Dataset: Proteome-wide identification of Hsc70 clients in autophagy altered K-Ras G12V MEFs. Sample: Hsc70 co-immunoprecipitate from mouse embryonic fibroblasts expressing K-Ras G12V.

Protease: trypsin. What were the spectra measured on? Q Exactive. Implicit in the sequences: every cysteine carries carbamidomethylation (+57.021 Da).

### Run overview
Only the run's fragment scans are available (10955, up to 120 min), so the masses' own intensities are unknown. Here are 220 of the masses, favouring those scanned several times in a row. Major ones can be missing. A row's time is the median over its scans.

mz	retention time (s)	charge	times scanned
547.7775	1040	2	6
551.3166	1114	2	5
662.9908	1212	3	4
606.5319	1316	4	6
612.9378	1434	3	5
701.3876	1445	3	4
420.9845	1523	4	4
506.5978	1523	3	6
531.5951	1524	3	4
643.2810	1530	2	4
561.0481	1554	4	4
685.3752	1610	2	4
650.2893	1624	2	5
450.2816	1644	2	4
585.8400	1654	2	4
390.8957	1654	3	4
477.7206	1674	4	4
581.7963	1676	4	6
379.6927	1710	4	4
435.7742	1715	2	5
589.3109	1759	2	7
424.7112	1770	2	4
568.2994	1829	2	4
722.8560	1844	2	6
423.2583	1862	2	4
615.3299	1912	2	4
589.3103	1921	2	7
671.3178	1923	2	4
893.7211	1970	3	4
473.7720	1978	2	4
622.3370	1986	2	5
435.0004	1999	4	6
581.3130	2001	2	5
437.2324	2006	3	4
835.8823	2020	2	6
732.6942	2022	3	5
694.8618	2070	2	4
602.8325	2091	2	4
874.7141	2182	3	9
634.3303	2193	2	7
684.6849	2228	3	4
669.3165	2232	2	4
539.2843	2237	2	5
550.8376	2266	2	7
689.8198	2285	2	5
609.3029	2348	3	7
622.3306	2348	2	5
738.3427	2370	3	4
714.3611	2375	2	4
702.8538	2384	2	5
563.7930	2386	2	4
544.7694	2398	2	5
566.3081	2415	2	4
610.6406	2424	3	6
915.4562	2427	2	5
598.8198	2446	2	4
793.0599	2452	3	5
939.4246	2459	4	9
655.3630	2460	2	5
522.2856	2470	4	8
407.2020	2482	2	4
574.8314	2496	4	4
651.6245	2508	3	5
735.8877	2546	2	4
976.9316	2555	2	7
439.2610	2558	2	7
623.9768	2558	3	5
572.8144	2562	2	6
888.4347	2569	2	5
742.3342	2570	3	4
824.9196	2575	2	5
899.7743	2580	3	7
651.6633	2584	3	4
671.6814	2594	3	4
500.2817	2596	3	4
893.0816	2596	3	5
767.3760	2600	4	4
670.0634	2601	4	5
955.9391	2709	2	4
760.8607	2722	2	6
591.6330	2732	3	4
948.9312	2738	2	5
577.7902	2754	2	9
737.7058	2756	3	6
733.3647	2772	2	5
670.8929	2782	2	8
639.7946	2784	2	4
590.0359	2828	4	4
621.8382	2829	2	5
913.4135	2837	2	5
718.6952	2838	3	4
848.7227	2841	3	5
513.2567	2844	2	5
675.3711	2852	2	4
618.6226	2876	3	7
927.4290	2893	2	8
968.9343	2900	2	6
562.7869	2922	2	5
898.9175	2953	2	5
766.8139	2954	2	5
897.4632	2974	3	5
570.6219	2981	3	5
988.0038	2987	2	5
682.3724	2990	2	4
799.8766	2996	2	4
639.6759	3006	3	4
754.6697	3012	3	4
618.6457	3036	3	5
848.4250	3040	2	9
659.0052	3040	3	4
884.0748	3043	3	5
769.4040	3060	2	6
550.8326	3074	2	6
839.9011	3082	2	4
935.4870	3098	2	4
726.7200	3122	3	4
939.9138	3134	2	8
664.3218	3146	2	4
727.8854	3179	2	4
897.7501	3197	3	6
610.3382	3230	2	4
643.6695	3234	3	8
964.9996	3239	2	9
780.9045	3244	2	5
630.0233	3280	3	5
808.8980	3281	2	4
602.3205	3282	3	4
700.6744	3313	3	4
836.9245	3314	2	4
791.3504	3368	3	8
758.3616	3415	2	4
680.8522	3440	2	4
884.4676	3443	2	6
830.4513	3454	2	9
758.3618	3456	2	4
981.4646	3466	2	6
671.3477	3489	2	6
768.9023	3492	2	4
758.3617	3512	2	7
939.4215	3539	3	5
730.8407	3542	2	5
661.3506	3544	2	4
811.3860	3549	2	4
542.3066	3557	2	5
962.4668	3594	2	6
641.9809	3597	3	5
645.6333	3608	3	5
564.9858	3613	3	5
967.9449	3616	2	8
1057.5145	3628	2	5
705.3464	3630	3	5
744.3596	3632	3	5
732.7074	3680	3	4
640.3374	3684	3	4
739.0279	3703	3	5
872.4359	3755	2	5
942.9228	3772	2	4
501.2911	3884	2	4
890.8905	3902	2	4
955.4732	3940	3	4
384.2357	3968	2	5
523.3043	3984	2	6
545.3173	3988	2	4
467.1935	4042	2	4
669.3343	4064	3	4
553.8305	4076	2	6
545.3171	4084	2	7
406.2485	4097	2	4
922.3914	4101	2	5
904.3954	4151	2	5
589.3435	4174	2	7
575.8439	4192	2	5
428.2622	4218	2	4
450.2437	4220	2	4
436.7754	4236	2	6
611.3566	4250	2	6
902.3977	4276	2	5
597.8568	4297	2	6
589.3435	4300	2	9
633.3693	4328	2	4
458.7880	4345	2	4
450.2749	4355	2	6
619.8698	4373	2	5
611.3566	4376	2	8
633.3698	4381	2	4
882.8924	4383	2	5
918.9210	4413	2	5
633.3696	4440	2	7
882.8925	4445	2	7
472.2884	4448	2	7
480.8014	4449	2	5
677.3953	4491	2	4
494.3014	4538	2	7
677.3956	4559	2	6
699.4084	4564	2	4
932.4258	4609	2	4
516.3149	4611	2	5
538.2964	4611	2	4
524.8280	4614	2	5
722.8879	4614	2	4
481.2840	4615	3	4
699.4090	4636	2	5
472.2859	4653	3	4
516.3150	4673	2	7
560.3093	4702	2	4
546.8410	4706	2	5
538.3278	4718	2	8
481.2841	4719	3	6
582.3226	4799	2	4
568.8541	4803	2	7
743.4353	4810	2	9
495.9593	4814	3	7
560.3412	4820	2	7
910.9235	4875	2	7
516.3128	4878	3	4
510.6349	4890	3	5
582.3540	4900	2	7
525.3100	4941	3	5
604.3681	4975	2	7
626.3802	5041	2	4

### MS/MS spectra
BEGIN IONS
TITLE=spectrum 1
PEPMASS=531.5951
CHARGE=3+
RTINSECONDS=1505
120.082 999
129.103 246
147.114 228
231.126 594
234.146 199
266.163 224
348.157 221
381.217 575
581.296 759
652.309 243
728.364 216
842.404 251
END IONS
Possible peptides:
  KHPDSSVNFAEFSK: 99%
Interpreted peaks:
* 147.114 = y1
* 234.146 = y2
* 381.217 = y3
* 581.296 = y5
* 728.364 = y6
* 842.404 = y7
* 266.163 = b2
* 652.309 = b6
* 129.103 = y1-18
* 348.157 = internal FAE
* 120.082 = imm(F)

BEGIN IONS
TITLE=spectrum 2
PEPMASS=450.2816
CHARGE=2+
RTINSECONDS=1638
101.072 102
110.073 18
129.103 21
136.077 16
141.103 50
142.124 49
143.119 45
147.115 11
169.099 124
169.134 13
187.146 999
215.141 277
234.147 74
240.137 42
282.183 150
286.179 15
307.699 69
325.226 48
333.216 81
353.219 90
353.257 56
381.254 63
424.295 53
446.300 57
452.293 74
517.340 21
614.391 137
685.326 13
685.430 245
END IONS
Possible peptides:
  TIAPALVSK: 99%
Interpreted peaks:
* 147.115 = y1
* 234.147 = y2
* 333.216 = y3
* 446.300 = y4
* 517.340 = y5
* 614.391 = y6
* 307.699 = y6(2+)
* 685.430 = y7
* 215.141 = b2
* 286.179 = b3
* 129.103 = y1-18
* 187.146 = a2
* 141.103 = internal AP-28
* 169.099 = internal AP
* 240.137 = internal APA
* 282.183 = internal IAP
* 353.219 = internal IAPA
* 381.254 = internal PALV

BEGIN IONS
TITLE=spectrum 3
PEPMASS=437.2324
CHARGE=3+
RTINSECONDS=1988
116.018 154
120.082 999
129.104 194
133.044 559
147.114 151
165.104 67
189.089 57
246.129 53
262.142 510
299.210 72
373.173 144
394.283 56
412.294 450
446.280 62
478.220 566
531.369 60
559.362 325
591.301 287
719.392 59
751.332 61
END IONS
Possible peptides:
  KAVLFCLSEDK: 99%
Interpreted peaks:
* 147.114 = y1
* 262.142 = y2
* 478.220 = y4
* 591.301 = y5
* 751.332 = y6
* 299.210 = b3
* 412.294 = b4
* 559.362 = b5
* 719.392 = b6
* 129.104 = y1-18
* 373.173 = y3-18
* 394.283 = b4-18
* 531.369 = a5
* 120.082 = imm(F)
* 133.044 = imm(C(cam))

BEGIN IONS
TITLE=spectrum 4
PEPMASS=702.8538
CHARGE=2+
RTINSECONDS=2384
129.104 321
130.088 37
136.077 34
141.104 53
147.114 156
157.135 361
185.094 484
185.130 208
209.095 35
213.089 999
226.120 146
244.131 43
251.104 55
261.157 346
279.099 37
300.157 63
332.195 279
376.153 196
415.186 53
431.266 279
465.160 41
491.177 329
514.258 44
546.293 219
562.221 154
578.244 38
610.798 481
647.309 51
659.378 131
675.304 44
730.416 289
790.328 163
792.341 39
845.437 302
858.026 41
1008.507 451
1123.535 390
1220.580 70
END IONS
Possible peptides:
  LAPDYDALDVANK: 99%
Interpreted peaks:
* 147.114 = y1
* 261.157 = y2
* 332.195 = y3
* 431.266 = y4
* 546.293 = y5
* 659.378 = y6
* 730.416 = y7
* 845.437 = y8
* 1008.507 = y9
* 1123.535 = y10
* 1220.580 = y11
* 610.798 = y11(2+)
* 185.130 = b2
* 675.304 = b6
* 129.104 = y1-18
* 130.088 = y1-17
* 244.131 = y2-17
* 157.135 = a2
* 647.309 = a6
* 185.094 = internal PD-28
* 213.089 = internal PD
* 251.104 = internal DY-28
* 279.099 = internal DY
* 300.157 = internal DAL
* 376.153 = internal PDY
* 415.186 = internal DALD
* 562.221 = internal PDYDA
* 136.077 = imm(Y)

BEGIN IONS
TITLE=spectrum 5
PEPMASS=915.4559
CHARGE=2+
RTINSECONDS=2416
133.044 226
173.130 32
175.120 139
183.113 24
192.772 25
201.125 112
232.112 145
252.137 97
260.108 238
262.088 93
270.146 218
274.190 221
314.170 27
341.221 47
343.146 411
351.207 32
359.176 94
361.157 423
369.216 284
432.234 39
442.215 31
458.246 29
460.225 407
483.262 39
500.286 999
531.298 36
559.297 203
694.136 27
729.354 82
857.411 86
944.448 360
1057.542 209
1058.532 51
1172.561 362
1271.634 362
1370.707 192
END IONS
Possible peptides:
  VTCVVVDISQNDPEVR: 99%
Interpreted peaks:
* 175.120 = y1
* 274.190 = y2
* 500.286 = y4
* 729.354 = y6
* 857.411 = y7
* 944.448 = y8
* 1057.542 = y9
* 1172.561 = y10
* 1271.634 = y11
* 1370.707 = y12
* 201.125 = b2
* 361.157 = b3
* 460.225 = b4
* 559.297 = b5
* 483.262 = y4-17
* 183.113 = b2-18
* 343.146 = b3-18
* 442.215 = b4-18
* 173.130 = a2
* 432.234 = a4
* 531.298 = a5
* 232.112 = internal CV-28
* 260.108 = internal CV
* 262.088 = internal TC
* 359.176 = internal CVV
* 458.246 = internal CVVV
* 133.044 = imm(C(cam))

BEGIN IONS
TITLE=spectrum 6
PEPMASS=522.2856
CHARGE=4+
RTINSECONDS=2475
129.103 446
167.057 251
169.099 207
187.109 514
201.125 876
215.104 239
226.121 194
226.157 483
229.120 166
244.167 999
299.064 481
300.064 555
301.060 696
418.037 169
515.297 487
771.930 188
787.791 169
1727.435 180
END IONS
Possible peptides:
  VDIDTPQVDVHGPDLKIPK: 60%
Interpreted peaks:
* 244.167 = y2
* 771.930 = y14(2+)
* 215.104 = b2
* 129.103 = y1-18
* 226.157 = y2-18
* 187.109 = a2

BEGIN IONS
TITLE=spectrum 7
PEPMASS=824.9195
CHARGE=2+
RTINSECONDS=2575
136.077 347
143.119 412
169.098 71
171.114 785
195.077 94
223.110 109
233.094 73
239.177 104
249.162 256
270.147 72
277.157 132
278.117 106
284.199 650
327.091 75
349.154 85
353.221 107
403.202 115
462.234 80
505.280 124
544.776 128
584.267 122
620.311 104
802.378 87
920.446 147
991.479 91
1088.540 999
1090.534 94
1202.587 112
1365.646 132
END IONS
Possible peptides:
  AVIYNPATQADWTAK: 99%
Interpreted peaks:
* 505.280 = y4
* 620.311 = y5
* 920.446 = y8
* 991.479 = y9
* 1088.540 = y10
* 544.776 = y10(2+)
* 1202.587 = y11
* 1365.646 = y12
* 171.114 = b2
* 284.199 = b3
* 802.378 = y7-17
* 143.119 = a2
* 169.098 = internal PA
* 249.162 = internal IY-28
* 270.147 = internal PAT
* 277.157 = internal IY
* 278.117 = internal YN
* 584.267 = internal PATQAD
* 136.077 = imm(Y)

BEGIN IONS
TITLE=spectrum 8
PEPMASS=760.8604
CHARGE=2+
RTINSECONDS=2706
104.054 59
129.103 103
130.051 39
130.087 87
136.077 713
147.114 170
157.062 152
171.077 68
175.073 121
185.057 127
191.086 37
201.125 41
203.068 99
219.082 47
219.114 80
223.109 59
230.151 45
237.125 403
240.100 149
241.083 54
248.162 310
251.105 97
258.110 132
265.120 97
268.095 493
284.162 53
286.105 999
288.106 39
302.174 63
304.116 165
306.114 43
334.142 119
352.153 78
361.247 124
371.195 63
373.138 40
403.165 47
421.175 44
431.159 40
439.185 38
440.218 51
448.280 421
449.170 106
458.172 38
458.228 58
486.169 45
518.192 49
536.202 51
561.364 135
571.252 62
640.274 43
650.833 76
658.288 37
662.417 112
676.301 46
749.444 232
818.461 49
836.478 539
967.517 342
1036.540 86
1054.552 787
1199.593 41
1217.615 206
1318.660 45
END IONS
Possible peptides:
  DSTYSMSSTLSLTK: 99%
Interpreted peaks:
* 147.114 = y1
* 248.162 = y2
* 361.247 = y3
* 448.280 = y4
* 561.364 = y5
* 662.417 = y6
* 749.444 = y7
* 836.478 = y8
* 967.517 = y9
* 1054.552 = y10
* 1217.615 = y11
* 1318.660 = y12
* 203.068 = b2
* 304.116 = b3
* 129.103 = y1-18
* 130.087 = y1-17
* 230.151 = y2-18
* 818.461 = y8-18
* 1036.540 = y10-18
* 650.833 = y12-18(2+)
* 185.057 = b2-18
* 286.105 = b3-18
* 449.170 = b4-18
* 536.202 = b5-18
* 175.073 = a2
* 191.086 = internal SM-28
* 201.125 = internal LS
* 219.082 = internal SM
* 223.109 = internal YS-28
* 237.125 = internal TY-28
* 251.105 = internal YS
* 265.120 = internal TY
* 284.162 = internal STL-18
* 288.106 = internal SMS-18
* 302.174 = internal STL
* 306.114 = internal SMS
* 334.142 = internal STY-18
* 352.153 = internal STY
* 439.185 = internal STYS
* 104.054 = imm(M)
* 136.077 = imm(Y)

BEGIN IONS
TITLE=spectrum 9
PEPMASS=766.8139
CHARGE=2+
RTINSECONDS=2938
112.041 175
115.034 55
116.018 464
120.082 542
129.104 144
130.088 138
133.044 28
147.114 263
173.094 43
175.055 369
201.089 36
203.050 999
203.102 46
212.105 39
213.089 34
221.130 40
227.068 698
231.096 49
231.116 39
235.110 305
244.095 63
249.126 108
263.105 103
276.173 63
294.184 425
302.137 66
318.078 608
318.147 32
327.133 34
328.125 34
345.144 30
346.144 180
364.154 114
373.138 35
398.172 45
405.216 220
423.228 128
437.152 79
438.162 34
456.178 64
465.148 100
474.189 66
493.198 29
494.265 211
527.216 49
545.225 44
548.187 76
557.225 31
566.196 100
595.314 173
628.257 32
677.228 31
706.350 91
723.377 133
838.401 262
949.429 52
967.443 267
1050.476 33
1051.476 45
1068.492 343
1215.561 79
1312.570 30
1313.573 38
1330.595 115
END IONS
Possible peptides:
  (ac)-CDFTEDQTAEFK: 99%
Interpreted peaks:
* 147.114 = y1
* 294.184 = y2
* 423.228 = y3
* 494.265 = y4
* 595.314 = y5
* 723.377 = y6
* 838.401 = y7
* 967.443 = y8
* 1068.492 = y9
* 1215.561 = y10
* 1330.595 = y11
* 203.050 = b1
* 318.078 = b2
* 465.148 = b3
* 566.196 = b4
* 129.104 = y1-18
* 130.088 = y1-17
* 276.173 = y2-18
* 405.216 = y3-18
* 706.350 = y6-17
* 949.429 = y8-18
* 1050.476 = y9-18
* 1051.476 = y9-17
* 1312.570 = y11-18
* 1313.573 = y11-17
* 548.187 = b4-18
* 677.228 = b5-18
* 175.055 = a1
* 437.152 = a3
* 173.094 = internal TA
* 201.089 = internal AE
* 221.130 = internal FT-28
* 231.116 = internal FT-18
* 235.110 = internal DF-28
* 244.095 = internal DQ
* 249.126 = internal FT
* 263.105 = internal DF
* 302.137 = internal TAE
* 327.133 = internal DQT-18
* 345.144 = internal DQT
* 346.144 = internal DFT-18
* 364.154 = internal DFT
* 373.138 = internal EDQ
* 474.189 = internal TEDQ
* 493.198 = internal DFTE
* 120.082 = imm(F)
* 133.044 = imm(C(cam))

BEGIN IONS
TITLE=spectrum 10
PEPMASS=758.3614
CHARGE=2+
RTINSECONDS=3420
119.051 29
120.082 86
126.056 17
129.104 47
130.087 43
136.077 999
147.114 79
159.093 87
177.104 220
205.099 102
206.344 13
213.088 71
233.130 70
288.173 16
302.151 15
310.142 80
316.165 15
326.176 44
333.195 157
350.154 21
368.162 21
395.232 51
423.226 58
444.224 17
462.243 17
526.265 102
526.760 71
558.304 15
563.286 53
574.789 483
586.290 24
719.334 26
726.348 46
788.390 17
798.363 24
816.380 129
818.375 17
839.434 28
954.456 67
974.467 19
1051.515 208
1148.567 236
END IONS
Possible peptides:
  GFYPPDIYTEWK: 99%
Interpreted peaks:
* 147.114 = y1
* 333.195 = y2
* 462.243 = y3
* 563.286 = y4
* 726.348 = y5
* 839.434 = y6
* 954.456 = y7
* 1051.515 = y8
* 526.265 = y8(2+)
* 1148.567 = y9
* 574.789 = y9(2+)
* 205.099 = b2
* 368.162 = b3
* 129.104 = y1-18
* 130.087 = y1-17
* 316.165 = y2-17
* 444.224 = y3-18
* 350.154 = b3-18
* 177.104 = a2
* 213.088 = internal PD
* 310.142 = internal PPD
* 326.176 = internal PDI
* 423.226 = internal PPDI
* 586.290 = internal PPDIY
* 719.334 = internal PDIYTE
* 120.082 = imm(F)
* 136.077 = imm(Y)
* 159.093 = imm(W)

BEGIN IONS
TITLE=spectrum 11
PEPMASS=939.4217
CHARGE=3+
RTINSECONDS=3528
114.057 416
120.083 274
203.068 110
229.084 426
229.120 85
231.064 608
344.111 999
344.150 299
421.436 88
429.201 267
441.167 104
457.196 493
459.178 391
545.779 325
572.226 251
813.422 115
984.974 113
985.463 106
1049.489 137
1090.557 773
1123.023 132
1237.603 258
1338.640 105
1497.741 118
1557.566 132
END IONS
Possible peptides:
  (ac)-ADDLDFETGDAGASATFPMQCSALRK: 90%
Interpreted peaks:
* 1090.557 = y9
* 545.779 = y9(2+)
* 1237.603 = y10
* 1338.640 = y11
* 984.974 = y19(2+)
* 1049.489 = y20(2+)
* 1123.023 = y21(2+)
* 114.057 = b1
* 229.084 = b2
* 344.111 = b3
* 457.196 = b4
* 572.226 = b5
* 429.201 = a4
* 203.068 = internal DD-28
* 229.120 = internal DL
* 231.064 = internal DD
* 344.150 = internal DDL
* 459.178 = internal DDLD
* 120.083 = imm(F)

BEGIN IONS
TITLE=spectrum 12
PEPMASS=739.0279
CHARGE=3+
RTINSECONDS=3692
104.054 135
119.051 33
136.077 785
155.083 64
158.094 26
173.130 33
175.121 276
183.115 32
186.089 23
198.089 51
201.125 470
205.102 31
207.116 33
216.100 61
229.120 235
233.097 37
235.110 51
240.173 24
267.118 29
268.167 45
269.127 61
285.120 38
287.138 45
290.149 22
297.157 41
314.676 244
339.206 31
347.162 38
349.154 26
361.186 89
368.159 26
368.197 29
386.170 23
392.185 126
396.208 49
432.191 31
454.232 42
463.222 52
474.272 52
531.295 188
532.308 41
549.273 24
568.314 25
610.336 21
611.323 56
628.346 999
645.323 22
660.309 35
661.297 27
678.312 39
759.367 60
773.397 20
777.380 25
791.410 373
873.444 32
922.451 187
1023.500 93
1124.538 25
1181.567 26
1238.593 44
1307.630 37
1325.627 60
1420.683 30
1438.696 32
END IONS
Possible peptides:
  DLYANTVLSGGTTMYPGIADR: 70%
  DLYANTVLSGGTTMYPGLADR: 30%
The sequence fits with Ile and with Leu.
Interpreted peaks (first sequence):
* 175.121 = y1
* 290.149 = y2
* 361.186 = y3
* 474.272 = y4
* 531.295 = y5
* 628.346 = y6
* 314.676 = y6(2+)
* 791.410 = y7
* 396.208 = y7(2+)
* 922.451 = y8
* 1023.500 = y9
* 1124.538 = y10
* 1181.567 = y11
* 1238.593 = y12
* 1325.627 = y13
* 1438.696 = y14
* 229.120 = b2
* 392.185 = b3
* 463.222 = b4
* 678.312 = b6
* 777.380 = b7
* 158.094 = y1-17
* 610.336 = y6-18
* 611.323 = y6-17
* 773.397 = y7-18
* 1307.630 = y13-18
* 1420.683 = y14-18
* 660.309 = b6-18
* 759.367 = b7-18
* 873.444 = b8-17
* 201.125 = a2
* 155.083 = internal PG
* 186.089 = internal AN
* 198.089 = internal NT-18
* 205.102 = internal TM-28
* 207.116 = internal YA-28
* 216.100 = internal NT
* 233.097 = internal TM
* 235.110 = internal YA
* 268.167 = internal PGI
* 269.127 = internal ANT-18
* 287.138 = internal ANT
* 339.206 = internal PGIA
* 349.154 = internal YAN
* 454.232 = internal PGIAD
* 104.054 = imm(M)
* 136.077 = imm(Y)

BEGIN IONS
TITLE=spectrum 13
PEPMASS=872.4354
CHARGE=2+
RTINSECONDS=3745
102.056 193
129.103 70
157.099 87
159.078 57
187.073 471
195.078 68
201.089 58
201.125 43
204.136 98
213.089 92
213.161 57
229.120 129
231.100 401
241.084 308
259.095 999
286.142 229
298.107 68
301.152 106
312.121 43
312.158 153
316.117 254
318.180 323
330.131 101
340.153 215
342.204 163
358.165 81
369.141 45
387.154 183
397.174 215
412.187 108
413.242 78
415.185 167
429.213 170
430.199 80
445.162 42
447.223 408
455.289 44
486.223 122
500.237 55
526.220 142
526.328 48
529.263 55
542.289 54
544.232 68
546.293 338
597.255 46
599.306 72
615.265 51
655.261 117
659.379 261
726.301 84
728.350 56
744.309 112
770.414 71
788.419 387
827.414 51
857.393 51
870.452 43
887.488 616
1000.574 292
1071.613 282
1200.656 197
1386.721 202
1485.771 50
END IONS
Possible peptides:
  EEVGEEAIVELVENGK: 99%
Interpreted peaks:
* 204.136 = y2
* 318.180 = y3
* 447.223 = y4
* 546.293 = y5
* 659.379 = y6
* 788.419 = y7
* 887.488 = y8
* 1000.574 = y9
* 1071.613 = y10
* 1200.656 = y11
* 1386.721 = y13
* 259.095 = b2
* 358.165 = b3
* 415.185 = b4
* 544.232 = b5
* 744.309 = b7
* 857.393 = b8
* 129.103 = y1-18
* 301.152 = y3-17
* 429.213 = y4-18
* 430.199 = y4-17
* 529.263 = y5-17
* 770.414 = y7-18
* 241.084 = b2-18
* 340.153 = b3-18
* 397.174 = b4-18
* 526.220 = b5-18
* 655.261 = b6-18
* 726.301 = b7-18
* 102.056 = a1
* 231.100 = a2
* 157.099 = internal VG
* 159.078 = internal GE-28
* 187.073 = internal GE
* 201.089 = internal EA
* 201.125 = internal EV-28
* 213.161 = internal IV
* 229.120 = internal EV
* 286.142 = internal EVG
* 298.107 = internal GEE-18
* 312.121 = internal EEA-18
* 316.117 = internal GEE
* 330.131 = internal EEA
* 342.204 = internal IVE
* 387.154 = internal GEEA
* 413.242 = internal EAIV
* 455.289 = internal IVEL

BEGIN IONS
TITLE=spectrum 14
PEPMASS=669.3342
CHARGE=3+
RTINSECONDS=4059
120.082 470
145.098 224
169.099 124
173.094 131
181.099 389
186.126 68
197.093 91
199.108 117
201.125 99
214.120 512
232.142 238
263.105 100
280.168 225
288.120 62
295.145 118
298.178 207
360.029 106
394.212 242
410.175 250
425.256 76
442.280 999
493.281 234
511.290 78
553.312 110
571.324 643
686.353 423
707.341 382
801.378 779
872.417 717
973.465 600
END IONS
Possible peptides:
  VNPTVFFDITADDEPLGR: 99%
Interpreted peaks:
* 232.142 = y2
* 442.280 = y4
* 571.324 = y5
* 686.353 = y6
* 801.378 = y7
* 872.417 = y8
* 973.465 = y9
* 214.120 = b2
* 511.290 = b5
* 425.256 = y4-17
* 553.312 = y5-18
* 197.093 = b2-17
* 394.212 = b4-18
* 493.281 = b5-18
* 186.126 = a2
* 145.098 = internal TA-28
* 173.094 = internal TA
* 181.099 = internal PT-18
* 199.108 = internal PT
* 201.125 = internal TV
* 263.105 = internal FD
* 280.168 = internal PTV-18
* 288.120 = internal TAD
* 295.145 = internal FF
* 298.178 = internal PTV
* 410.175 = internal FFD
* 707.341 = internal PTVFFD
* 120.082 = imm(F)

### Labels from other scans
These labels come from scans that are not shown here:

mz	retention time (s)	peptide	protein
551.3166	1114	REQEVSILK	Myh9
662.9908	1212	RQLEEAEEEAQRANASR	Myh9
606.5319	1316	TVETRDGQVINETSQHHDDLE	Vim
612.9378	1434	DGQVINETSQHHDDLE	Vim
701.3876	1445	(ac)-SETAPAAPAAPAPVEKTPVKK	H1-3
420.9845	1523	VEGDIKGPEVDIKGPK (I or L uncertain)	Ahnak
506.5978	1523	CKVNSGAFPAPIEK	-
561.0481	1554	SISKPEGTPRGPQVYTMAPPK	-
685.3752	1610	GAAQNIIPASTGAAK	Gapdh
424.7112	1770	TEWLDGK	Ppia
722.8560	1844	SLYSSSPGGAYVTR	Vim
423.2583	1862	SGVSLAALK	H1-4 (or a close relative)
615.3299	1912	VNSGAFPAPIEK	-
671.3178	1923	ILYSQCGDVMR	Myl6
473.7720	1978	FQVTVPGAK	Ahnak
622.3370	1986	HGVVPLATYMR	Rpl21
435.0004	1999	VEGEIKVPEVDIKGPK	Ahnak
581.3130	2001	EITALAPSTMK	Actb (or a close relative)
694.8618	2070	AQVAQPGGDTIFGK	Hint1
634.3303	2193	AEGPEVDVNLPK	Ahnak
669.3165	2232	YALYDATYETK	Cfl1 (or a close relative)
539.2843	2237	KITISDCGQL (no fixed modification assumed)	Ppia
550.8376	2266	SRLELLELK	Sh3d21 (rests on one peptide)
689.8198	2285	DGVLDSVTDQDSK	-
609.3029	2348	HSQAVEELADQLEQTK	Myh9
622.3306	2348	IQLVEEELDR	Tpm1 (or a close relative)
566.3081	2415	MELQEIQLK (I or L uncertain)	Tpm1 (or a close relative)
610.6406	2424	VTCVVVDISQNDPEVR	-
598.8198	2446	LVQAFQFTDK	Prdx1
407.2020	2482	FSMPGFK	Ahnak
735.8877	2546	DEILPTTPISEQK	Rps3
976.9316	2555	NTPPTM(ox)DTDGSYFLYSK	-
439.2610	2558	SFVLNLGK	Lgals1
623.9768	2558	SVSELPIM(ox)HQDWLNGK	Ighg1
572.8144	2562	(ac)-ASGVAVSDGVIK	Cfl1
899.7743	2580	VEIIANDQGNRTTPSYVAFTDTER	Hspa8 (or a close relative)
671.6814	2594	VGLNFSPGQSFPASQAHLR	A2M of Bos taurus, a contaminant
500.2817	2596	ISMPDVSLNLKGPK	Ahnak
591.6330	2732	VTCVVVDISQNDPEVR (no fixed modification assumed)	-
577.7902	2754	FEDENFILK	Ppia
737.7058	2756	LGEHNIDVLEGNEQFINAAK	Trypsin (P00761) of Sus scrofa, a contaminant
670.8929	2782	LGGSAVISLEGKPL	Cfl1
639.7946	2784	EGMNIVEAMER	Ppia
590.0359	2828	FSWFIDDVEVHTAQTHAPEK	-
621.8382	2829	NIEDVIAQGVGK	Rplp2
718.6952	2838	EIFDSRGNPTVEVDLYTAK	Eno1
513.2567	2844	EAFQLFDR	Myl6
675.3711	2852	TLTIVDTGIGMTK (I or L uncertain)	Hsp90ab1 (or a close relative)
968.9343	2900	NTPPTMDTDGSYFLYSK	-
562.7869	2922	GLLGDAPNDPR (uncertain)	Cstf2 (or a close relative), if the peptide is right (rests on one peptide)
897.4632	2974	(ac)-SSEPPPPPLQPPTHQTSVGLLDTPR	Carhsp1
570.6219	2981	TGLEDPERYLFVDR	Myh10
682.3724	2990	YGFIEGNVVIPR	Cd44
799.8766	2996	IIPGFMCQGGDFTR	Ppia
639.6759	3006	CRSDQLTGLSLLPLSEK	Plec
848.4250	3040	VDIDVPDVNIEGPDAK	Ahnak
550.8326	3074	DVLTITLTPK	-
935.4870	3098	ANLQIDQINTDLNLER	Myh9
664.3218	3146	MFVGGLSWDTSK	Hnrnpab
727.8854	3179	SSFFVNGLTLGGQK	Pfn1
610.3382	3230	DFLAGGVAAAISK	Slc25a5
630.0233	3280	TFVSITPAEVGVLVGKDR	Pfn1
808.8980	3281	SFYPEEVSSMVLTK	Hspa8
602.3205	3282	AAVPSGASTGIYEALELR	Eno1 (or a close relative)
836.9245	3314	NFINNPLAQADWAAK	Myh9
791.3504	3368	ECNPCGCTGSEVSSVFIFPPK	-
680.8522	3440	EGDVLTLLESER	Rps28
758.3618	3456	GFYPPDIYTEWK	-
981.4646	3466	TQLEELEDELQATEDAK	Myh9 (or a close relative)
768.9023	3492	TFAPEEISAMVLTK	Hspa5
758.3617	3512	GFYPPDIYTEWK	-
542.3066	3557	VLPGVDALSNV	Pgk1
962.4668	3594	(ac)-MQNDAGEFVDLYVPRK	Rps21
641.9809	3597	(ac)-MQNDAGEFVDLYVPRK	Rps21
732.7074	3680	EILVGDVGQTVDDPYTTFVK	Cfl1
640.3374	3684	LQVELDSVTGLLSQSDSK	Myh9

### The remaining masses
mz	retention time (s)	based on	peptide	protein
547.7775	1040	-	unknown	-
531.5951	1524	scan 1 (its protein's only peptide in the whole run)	KHPDSSVNFAEFSK	Hmgb2 (rests on one peptide)
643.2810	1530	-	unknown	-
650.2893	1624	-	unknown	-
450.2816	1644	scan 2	TIAPALVSK	Eno1
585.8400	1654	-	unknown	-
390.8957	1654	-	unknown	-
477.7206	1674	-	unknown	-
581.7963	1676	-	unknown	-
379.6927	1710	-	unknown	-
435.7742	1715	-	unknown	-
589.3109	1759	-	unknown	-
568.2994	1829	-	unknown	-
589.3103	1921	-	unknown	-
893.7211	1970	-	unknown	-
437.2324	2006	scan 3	KAVLFCLSEDK	Cfl1
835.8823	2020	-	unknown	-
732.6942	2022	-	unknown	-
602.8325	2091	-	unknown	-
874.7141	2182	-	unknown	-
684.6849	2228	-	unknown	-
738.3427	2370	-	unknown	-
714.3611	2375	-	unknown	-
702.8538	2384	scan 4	LAPDYDALDVANK	Rpl23a
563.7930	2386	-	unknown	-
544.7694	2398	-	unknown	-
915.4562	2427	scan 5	VTCVVVDISQNDPEVR	-
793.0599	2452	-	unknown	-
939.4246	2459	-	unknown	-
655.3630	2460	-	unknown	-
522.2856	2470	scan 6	VDIDTPQVDVHGPDLKIPK (uncertain)	Ahnak, if the peptide is right
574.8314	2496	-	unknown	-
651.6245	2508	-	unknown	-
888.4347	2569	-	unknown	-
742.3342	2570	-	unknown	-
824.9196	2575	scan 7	AVIYNPATQADWTAK	Myh10
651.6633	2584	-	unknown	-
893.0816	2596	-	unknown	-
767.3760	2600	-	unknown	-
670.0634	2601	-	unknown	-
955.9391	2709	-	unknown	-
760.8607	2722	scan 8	DSTYSMSSTLSLTK	-
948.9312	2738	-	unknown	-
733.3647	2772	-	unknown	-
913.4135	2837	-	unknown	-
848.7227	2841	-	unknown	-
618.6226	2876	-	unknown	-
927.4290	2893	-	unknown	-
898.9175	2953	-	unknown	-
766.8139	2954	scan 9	(ac)-CDFTEDQTAEFK	Myl6
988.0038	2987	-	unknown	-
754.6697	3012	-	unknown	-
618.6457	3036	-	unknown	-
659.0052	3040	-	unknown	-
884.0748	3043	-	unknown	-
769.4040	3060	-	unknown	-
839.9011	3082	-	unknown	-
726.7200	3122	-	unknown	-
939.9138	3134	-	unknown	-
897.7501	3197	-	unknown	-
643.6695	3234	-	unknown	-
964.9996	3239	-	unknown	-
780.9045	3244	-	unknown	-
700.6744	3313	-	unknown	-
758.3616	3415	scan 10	GFYPPDIYTEWK	-
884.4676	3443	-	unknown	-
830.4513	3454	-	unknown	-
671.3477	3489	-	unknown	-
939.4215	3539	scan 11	(ac)-ADDLDFETGDAGASATFPMQCSALRK	Eif5a
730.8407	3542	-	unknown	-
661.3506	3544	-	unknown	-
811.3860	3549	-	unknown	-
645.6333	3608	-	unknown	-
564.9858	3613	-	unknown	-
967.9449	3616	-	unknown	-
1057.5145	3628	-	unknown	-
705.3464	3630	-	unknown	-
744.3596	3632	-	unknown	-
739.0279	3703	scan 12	DLYANTVLSGGTTMYPGIADR (I or L uncertain)	Actb (or a close relative)
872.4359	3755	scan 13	EEVGEEAIVELVENGK	Myh9
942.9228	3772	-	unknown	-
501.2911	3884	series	likely an ethoxylated polymer, in a series 44.026 Da apart in neutral mass	-
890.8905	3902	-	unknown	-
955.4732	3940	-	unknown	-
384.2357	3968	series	likely an ethoxylated polymer, in a series 44.026 Da apart in neutral mass	-
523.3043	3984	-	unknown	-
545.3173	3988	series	likely an ethoxylated polymer, in a series 44.026 Da apart in neutral mass	-
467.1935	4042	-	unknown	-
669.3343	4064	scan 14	VNPTVFFDITADDEPLGR	Ppia
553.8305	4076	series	likely an ethoxylated polymer, in a series 44.026 Da apart in neutral mass	-
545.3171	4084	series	likely an ethoxylated polymer, in a series 44.026 Da apart in neutral mass	-
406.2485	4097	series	likely an ethoxylated polymer, in a series 44.026 Da apart in neutral mass	-
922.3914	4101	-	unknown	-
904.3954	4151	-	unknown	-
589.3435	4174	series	likely an ethoxylated polymer, in a series 44.026 Da apart in neutral mass	-
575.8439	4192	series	likely an ethoxylated polymer, in a series 44.026 Da apart in neutral mass	-
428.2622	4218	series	likely an ethoxylated polymer, in a series 44.026 Da apart in neutral mass	-
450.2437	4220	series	likely an ethoxylated polymer, in a series 44.026 Da apart in neutral mass	-
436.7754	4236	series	likely an ethoxylated polymer, in a series 44.026 Da apart in neutral mass	-
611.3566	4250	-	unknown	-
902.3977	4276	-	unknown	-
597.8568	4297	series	likely an ethoxylated polymer, in a series 44.026 Da apart in neutral mass	-
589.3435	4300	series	likely an ethoxylated polymer, in a series 44.026 Da apart in neutral mass	-
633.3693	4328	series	likely an ethoxylated polymer, in a series 44.026 Da apart in neutral mass	-
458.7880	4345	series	likely an ethoxylated polymer, in a series 44.026 Da apart in neutral mass	-
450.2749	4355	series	likely an ethoxylated polymer, in a series 44.026 Da apart in neutral mass	-
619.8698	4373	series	likely an ethoxylated polymer, in a series 44.026 Da apart in neutral mass	-
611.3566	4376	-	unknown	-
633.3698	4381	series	likely an ethoxylated polymer, in a series 44.026 Da apart in neutral mass	-
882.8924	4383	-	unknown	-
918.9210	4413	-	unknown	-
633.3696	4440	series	likely an ethoxylated polymer, in a series 44.026 Da apart in neutral mass	-
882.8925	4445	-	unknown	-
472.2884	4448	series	likely an ethoxylated polymer, in a series 44.026 Da apart in neutral mass	-
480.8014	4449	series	likely an ethoxylated polymer, in a series 44.026 Da apart in neutral mass	-
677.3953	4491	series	likely an ethoxylated polymer, in a series 44.026 Da apart in neutral mass	-
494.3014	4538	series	likely an ethoxylated polymer, in a series 44.026 Da apart in neutral mass	-
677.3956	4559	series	likely an ethoxylated polymer, in a series 44.026 Da apart in neutral mass	-
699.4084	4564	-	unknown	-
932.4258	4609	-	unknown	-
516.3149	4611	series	likely an ethoxylated polymer, in a series 44.026 Da apart in neutral mass	-
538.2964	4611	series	likely an ethoxylated polymer, in a series 44.026 Da apart in neutral mass	-
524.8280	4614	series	likely an ethoxylated polymer, in a series 44.026 Da apart in neutral mass	-
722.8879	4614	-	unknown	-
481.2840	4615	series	likely an ethoxylated polymer, in a series 44.026 Da apart in neutral mass	-
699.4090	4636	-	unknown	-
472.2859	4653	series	likely an ethoxylated polymer, in a series 44.026 Da apart in neutral mass	-
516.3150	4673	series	likely an ethoxylated polymer, in a series 44.026 Da apart in neutral mass	-
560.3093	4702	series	likely an ethoxylated polymer, in a series 44.026 Da apart in neutral mass	-
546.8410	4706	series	likely an ethoxylated polymer, in a series 44.026 Da apart in neutral mass	-
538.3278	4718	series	likely an ethoxylated polymer, in a series 44.026 Da apart in neutral mass	-
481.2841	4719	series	likely an ethoxylated polymer, in a series 44.026 Da apart in neutral mass	-
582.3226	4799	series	likely an ethoxylated polymer, in a series 44.026 Da apart in neutral mass	-
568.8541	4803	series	likely an ethoxylated polymer, in a series 44.026 Da apart in neutral mass	-
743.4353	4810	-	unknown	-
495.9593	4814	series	likely an ethoxylated polymer, in a series 44.026 Da apart in neutral mass	-
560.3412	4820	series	likely an ethoxylated polymer, in a series 44.026 Da apart in neutral mass	-
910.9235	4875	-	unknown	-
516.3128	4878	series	likely an ethoxylated polymer, in a series 44.026 Da apart in neutral mass	-
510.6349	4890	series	likely an ethoxylated polymer, in a series 44.026 Da apart in neutral mass	-
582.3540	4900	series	likely an ethoxylated polymer, in a series 44.026 Da apart in neutral mass	-
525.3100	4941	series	likely an ethoxylated polymer, in a series 44.026 Da apart in neutral mass	-
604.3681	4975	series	likely an ethoxylated polymer, in a series 44.026 Da apart in neutral mass	-
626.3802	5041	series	likely an ethoxylated polymer, in a series 44.026 Da apart in neutral mass	-

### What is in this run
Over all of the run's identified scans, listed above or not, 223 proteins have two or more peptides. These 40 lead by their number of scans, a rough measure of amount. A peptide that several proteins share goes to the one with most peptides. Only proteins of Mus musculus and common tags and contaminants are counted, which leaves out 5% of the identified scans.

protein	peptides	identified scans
AHNAK nucleoprotein (Ahnak, E9Q616)	123	166
Myosin-9 (Myh9, Q8VDD5)	86	150
Actin, cytoplasmic 1 (Actb, P60710)	18	86
Vimentin (Vim, P20152)	33	61
Heat shock cognate 71 kDa protein (Hspa8, P63017)	26	54
Plectin (Plec, Q9QXS1)	31	35
Peptidyl-prolyl cis-trans isomerase A (Ppia, P17742)	11	33
Cofilin-1 (Cfl1, P18760)	13	30
Tropomyosin alpha-1 chain (Tpm1, P58771)	13	29
Filamin-B (Flnb, Q80X90)	25	28
Albumin (ALB, P02769, Bos taurus), a common contaminant	19	26
Elongation factor 1-alpha 1 (Eef1a1, P10126)	15	26
Protein disulfide-isomerase A3 (Pdia3, P27773)	18	25
Phosphoglycerate kinase 1 (Pgk1, P09411)	16	22
THO complex subunit 4 (Alyref, O08583)	8	22
Myosin-10 (Myh10, Q61879)	11	20
Glyceraldehyde-3-phosphate dehydrogenase (Gapdh, P16858)	13	19
Alpha-enolase (Eno1, P17182)	13	19
Myosin light polypeptide 6 (Myl6, Q60605)	9	19
Trypsin (P00761, Sus scrofa), a common contaminant	6	19
Filamin-A (Flna, Q8BTM8)	17	18
Fructose-bisphosphate aldolase A (Aldoa, P05064)	11	18
Endoplasmic reticulum chaperone BiP (Hspa5, P20029)	15	17
Polyadenylate-binding protein 1 (Pabpc1, P29341)	13	17
Moesin (Msn, P26041)	12	17
Histone H1.4 (H1-4, P43274)	10	17
Peroxiredoxin-1 (Prdx1, P35700)	8	15
Tubulin alpha-1B chain (Tuba1b, P05213) (or a close relative)	8	15
Triosephosphate isomerase (Tpi1, P17751)	9	14
Actin, cytoplasmic 2 (Actg1, P63260)	2	14
Stress-induced-phosphoprotein 1 (Stip1, Q60864)	11	13
Serotransferrin (TF, Q29443, Bos taurus), a common contaminant	10	13
Galectin-1 (Lgals1, P16045)	5	13
PDZ and LIM domain protein 1 (Pdlim1, O70400)	10	11
Heat shock protein HSP 90-beta (Hsp90ab1, P11499)	8	11
60 kDa heat shock protein, mitochondrial (Hspd1, P63038)	7	11
Histone H1.3 (H1-3, P43277)	5	11
Isoform 2 of Tropomyosin alpha-3 chain (Tpm3, P21107-2) (or a close relative)	9	10
10 kDa heat shock protein, mitochondrial (Hspe1, Q64433)	8	10
Heterogeneous nuclear ribonucleoprotein A1 (Hnrnpa1, P49312)	8	10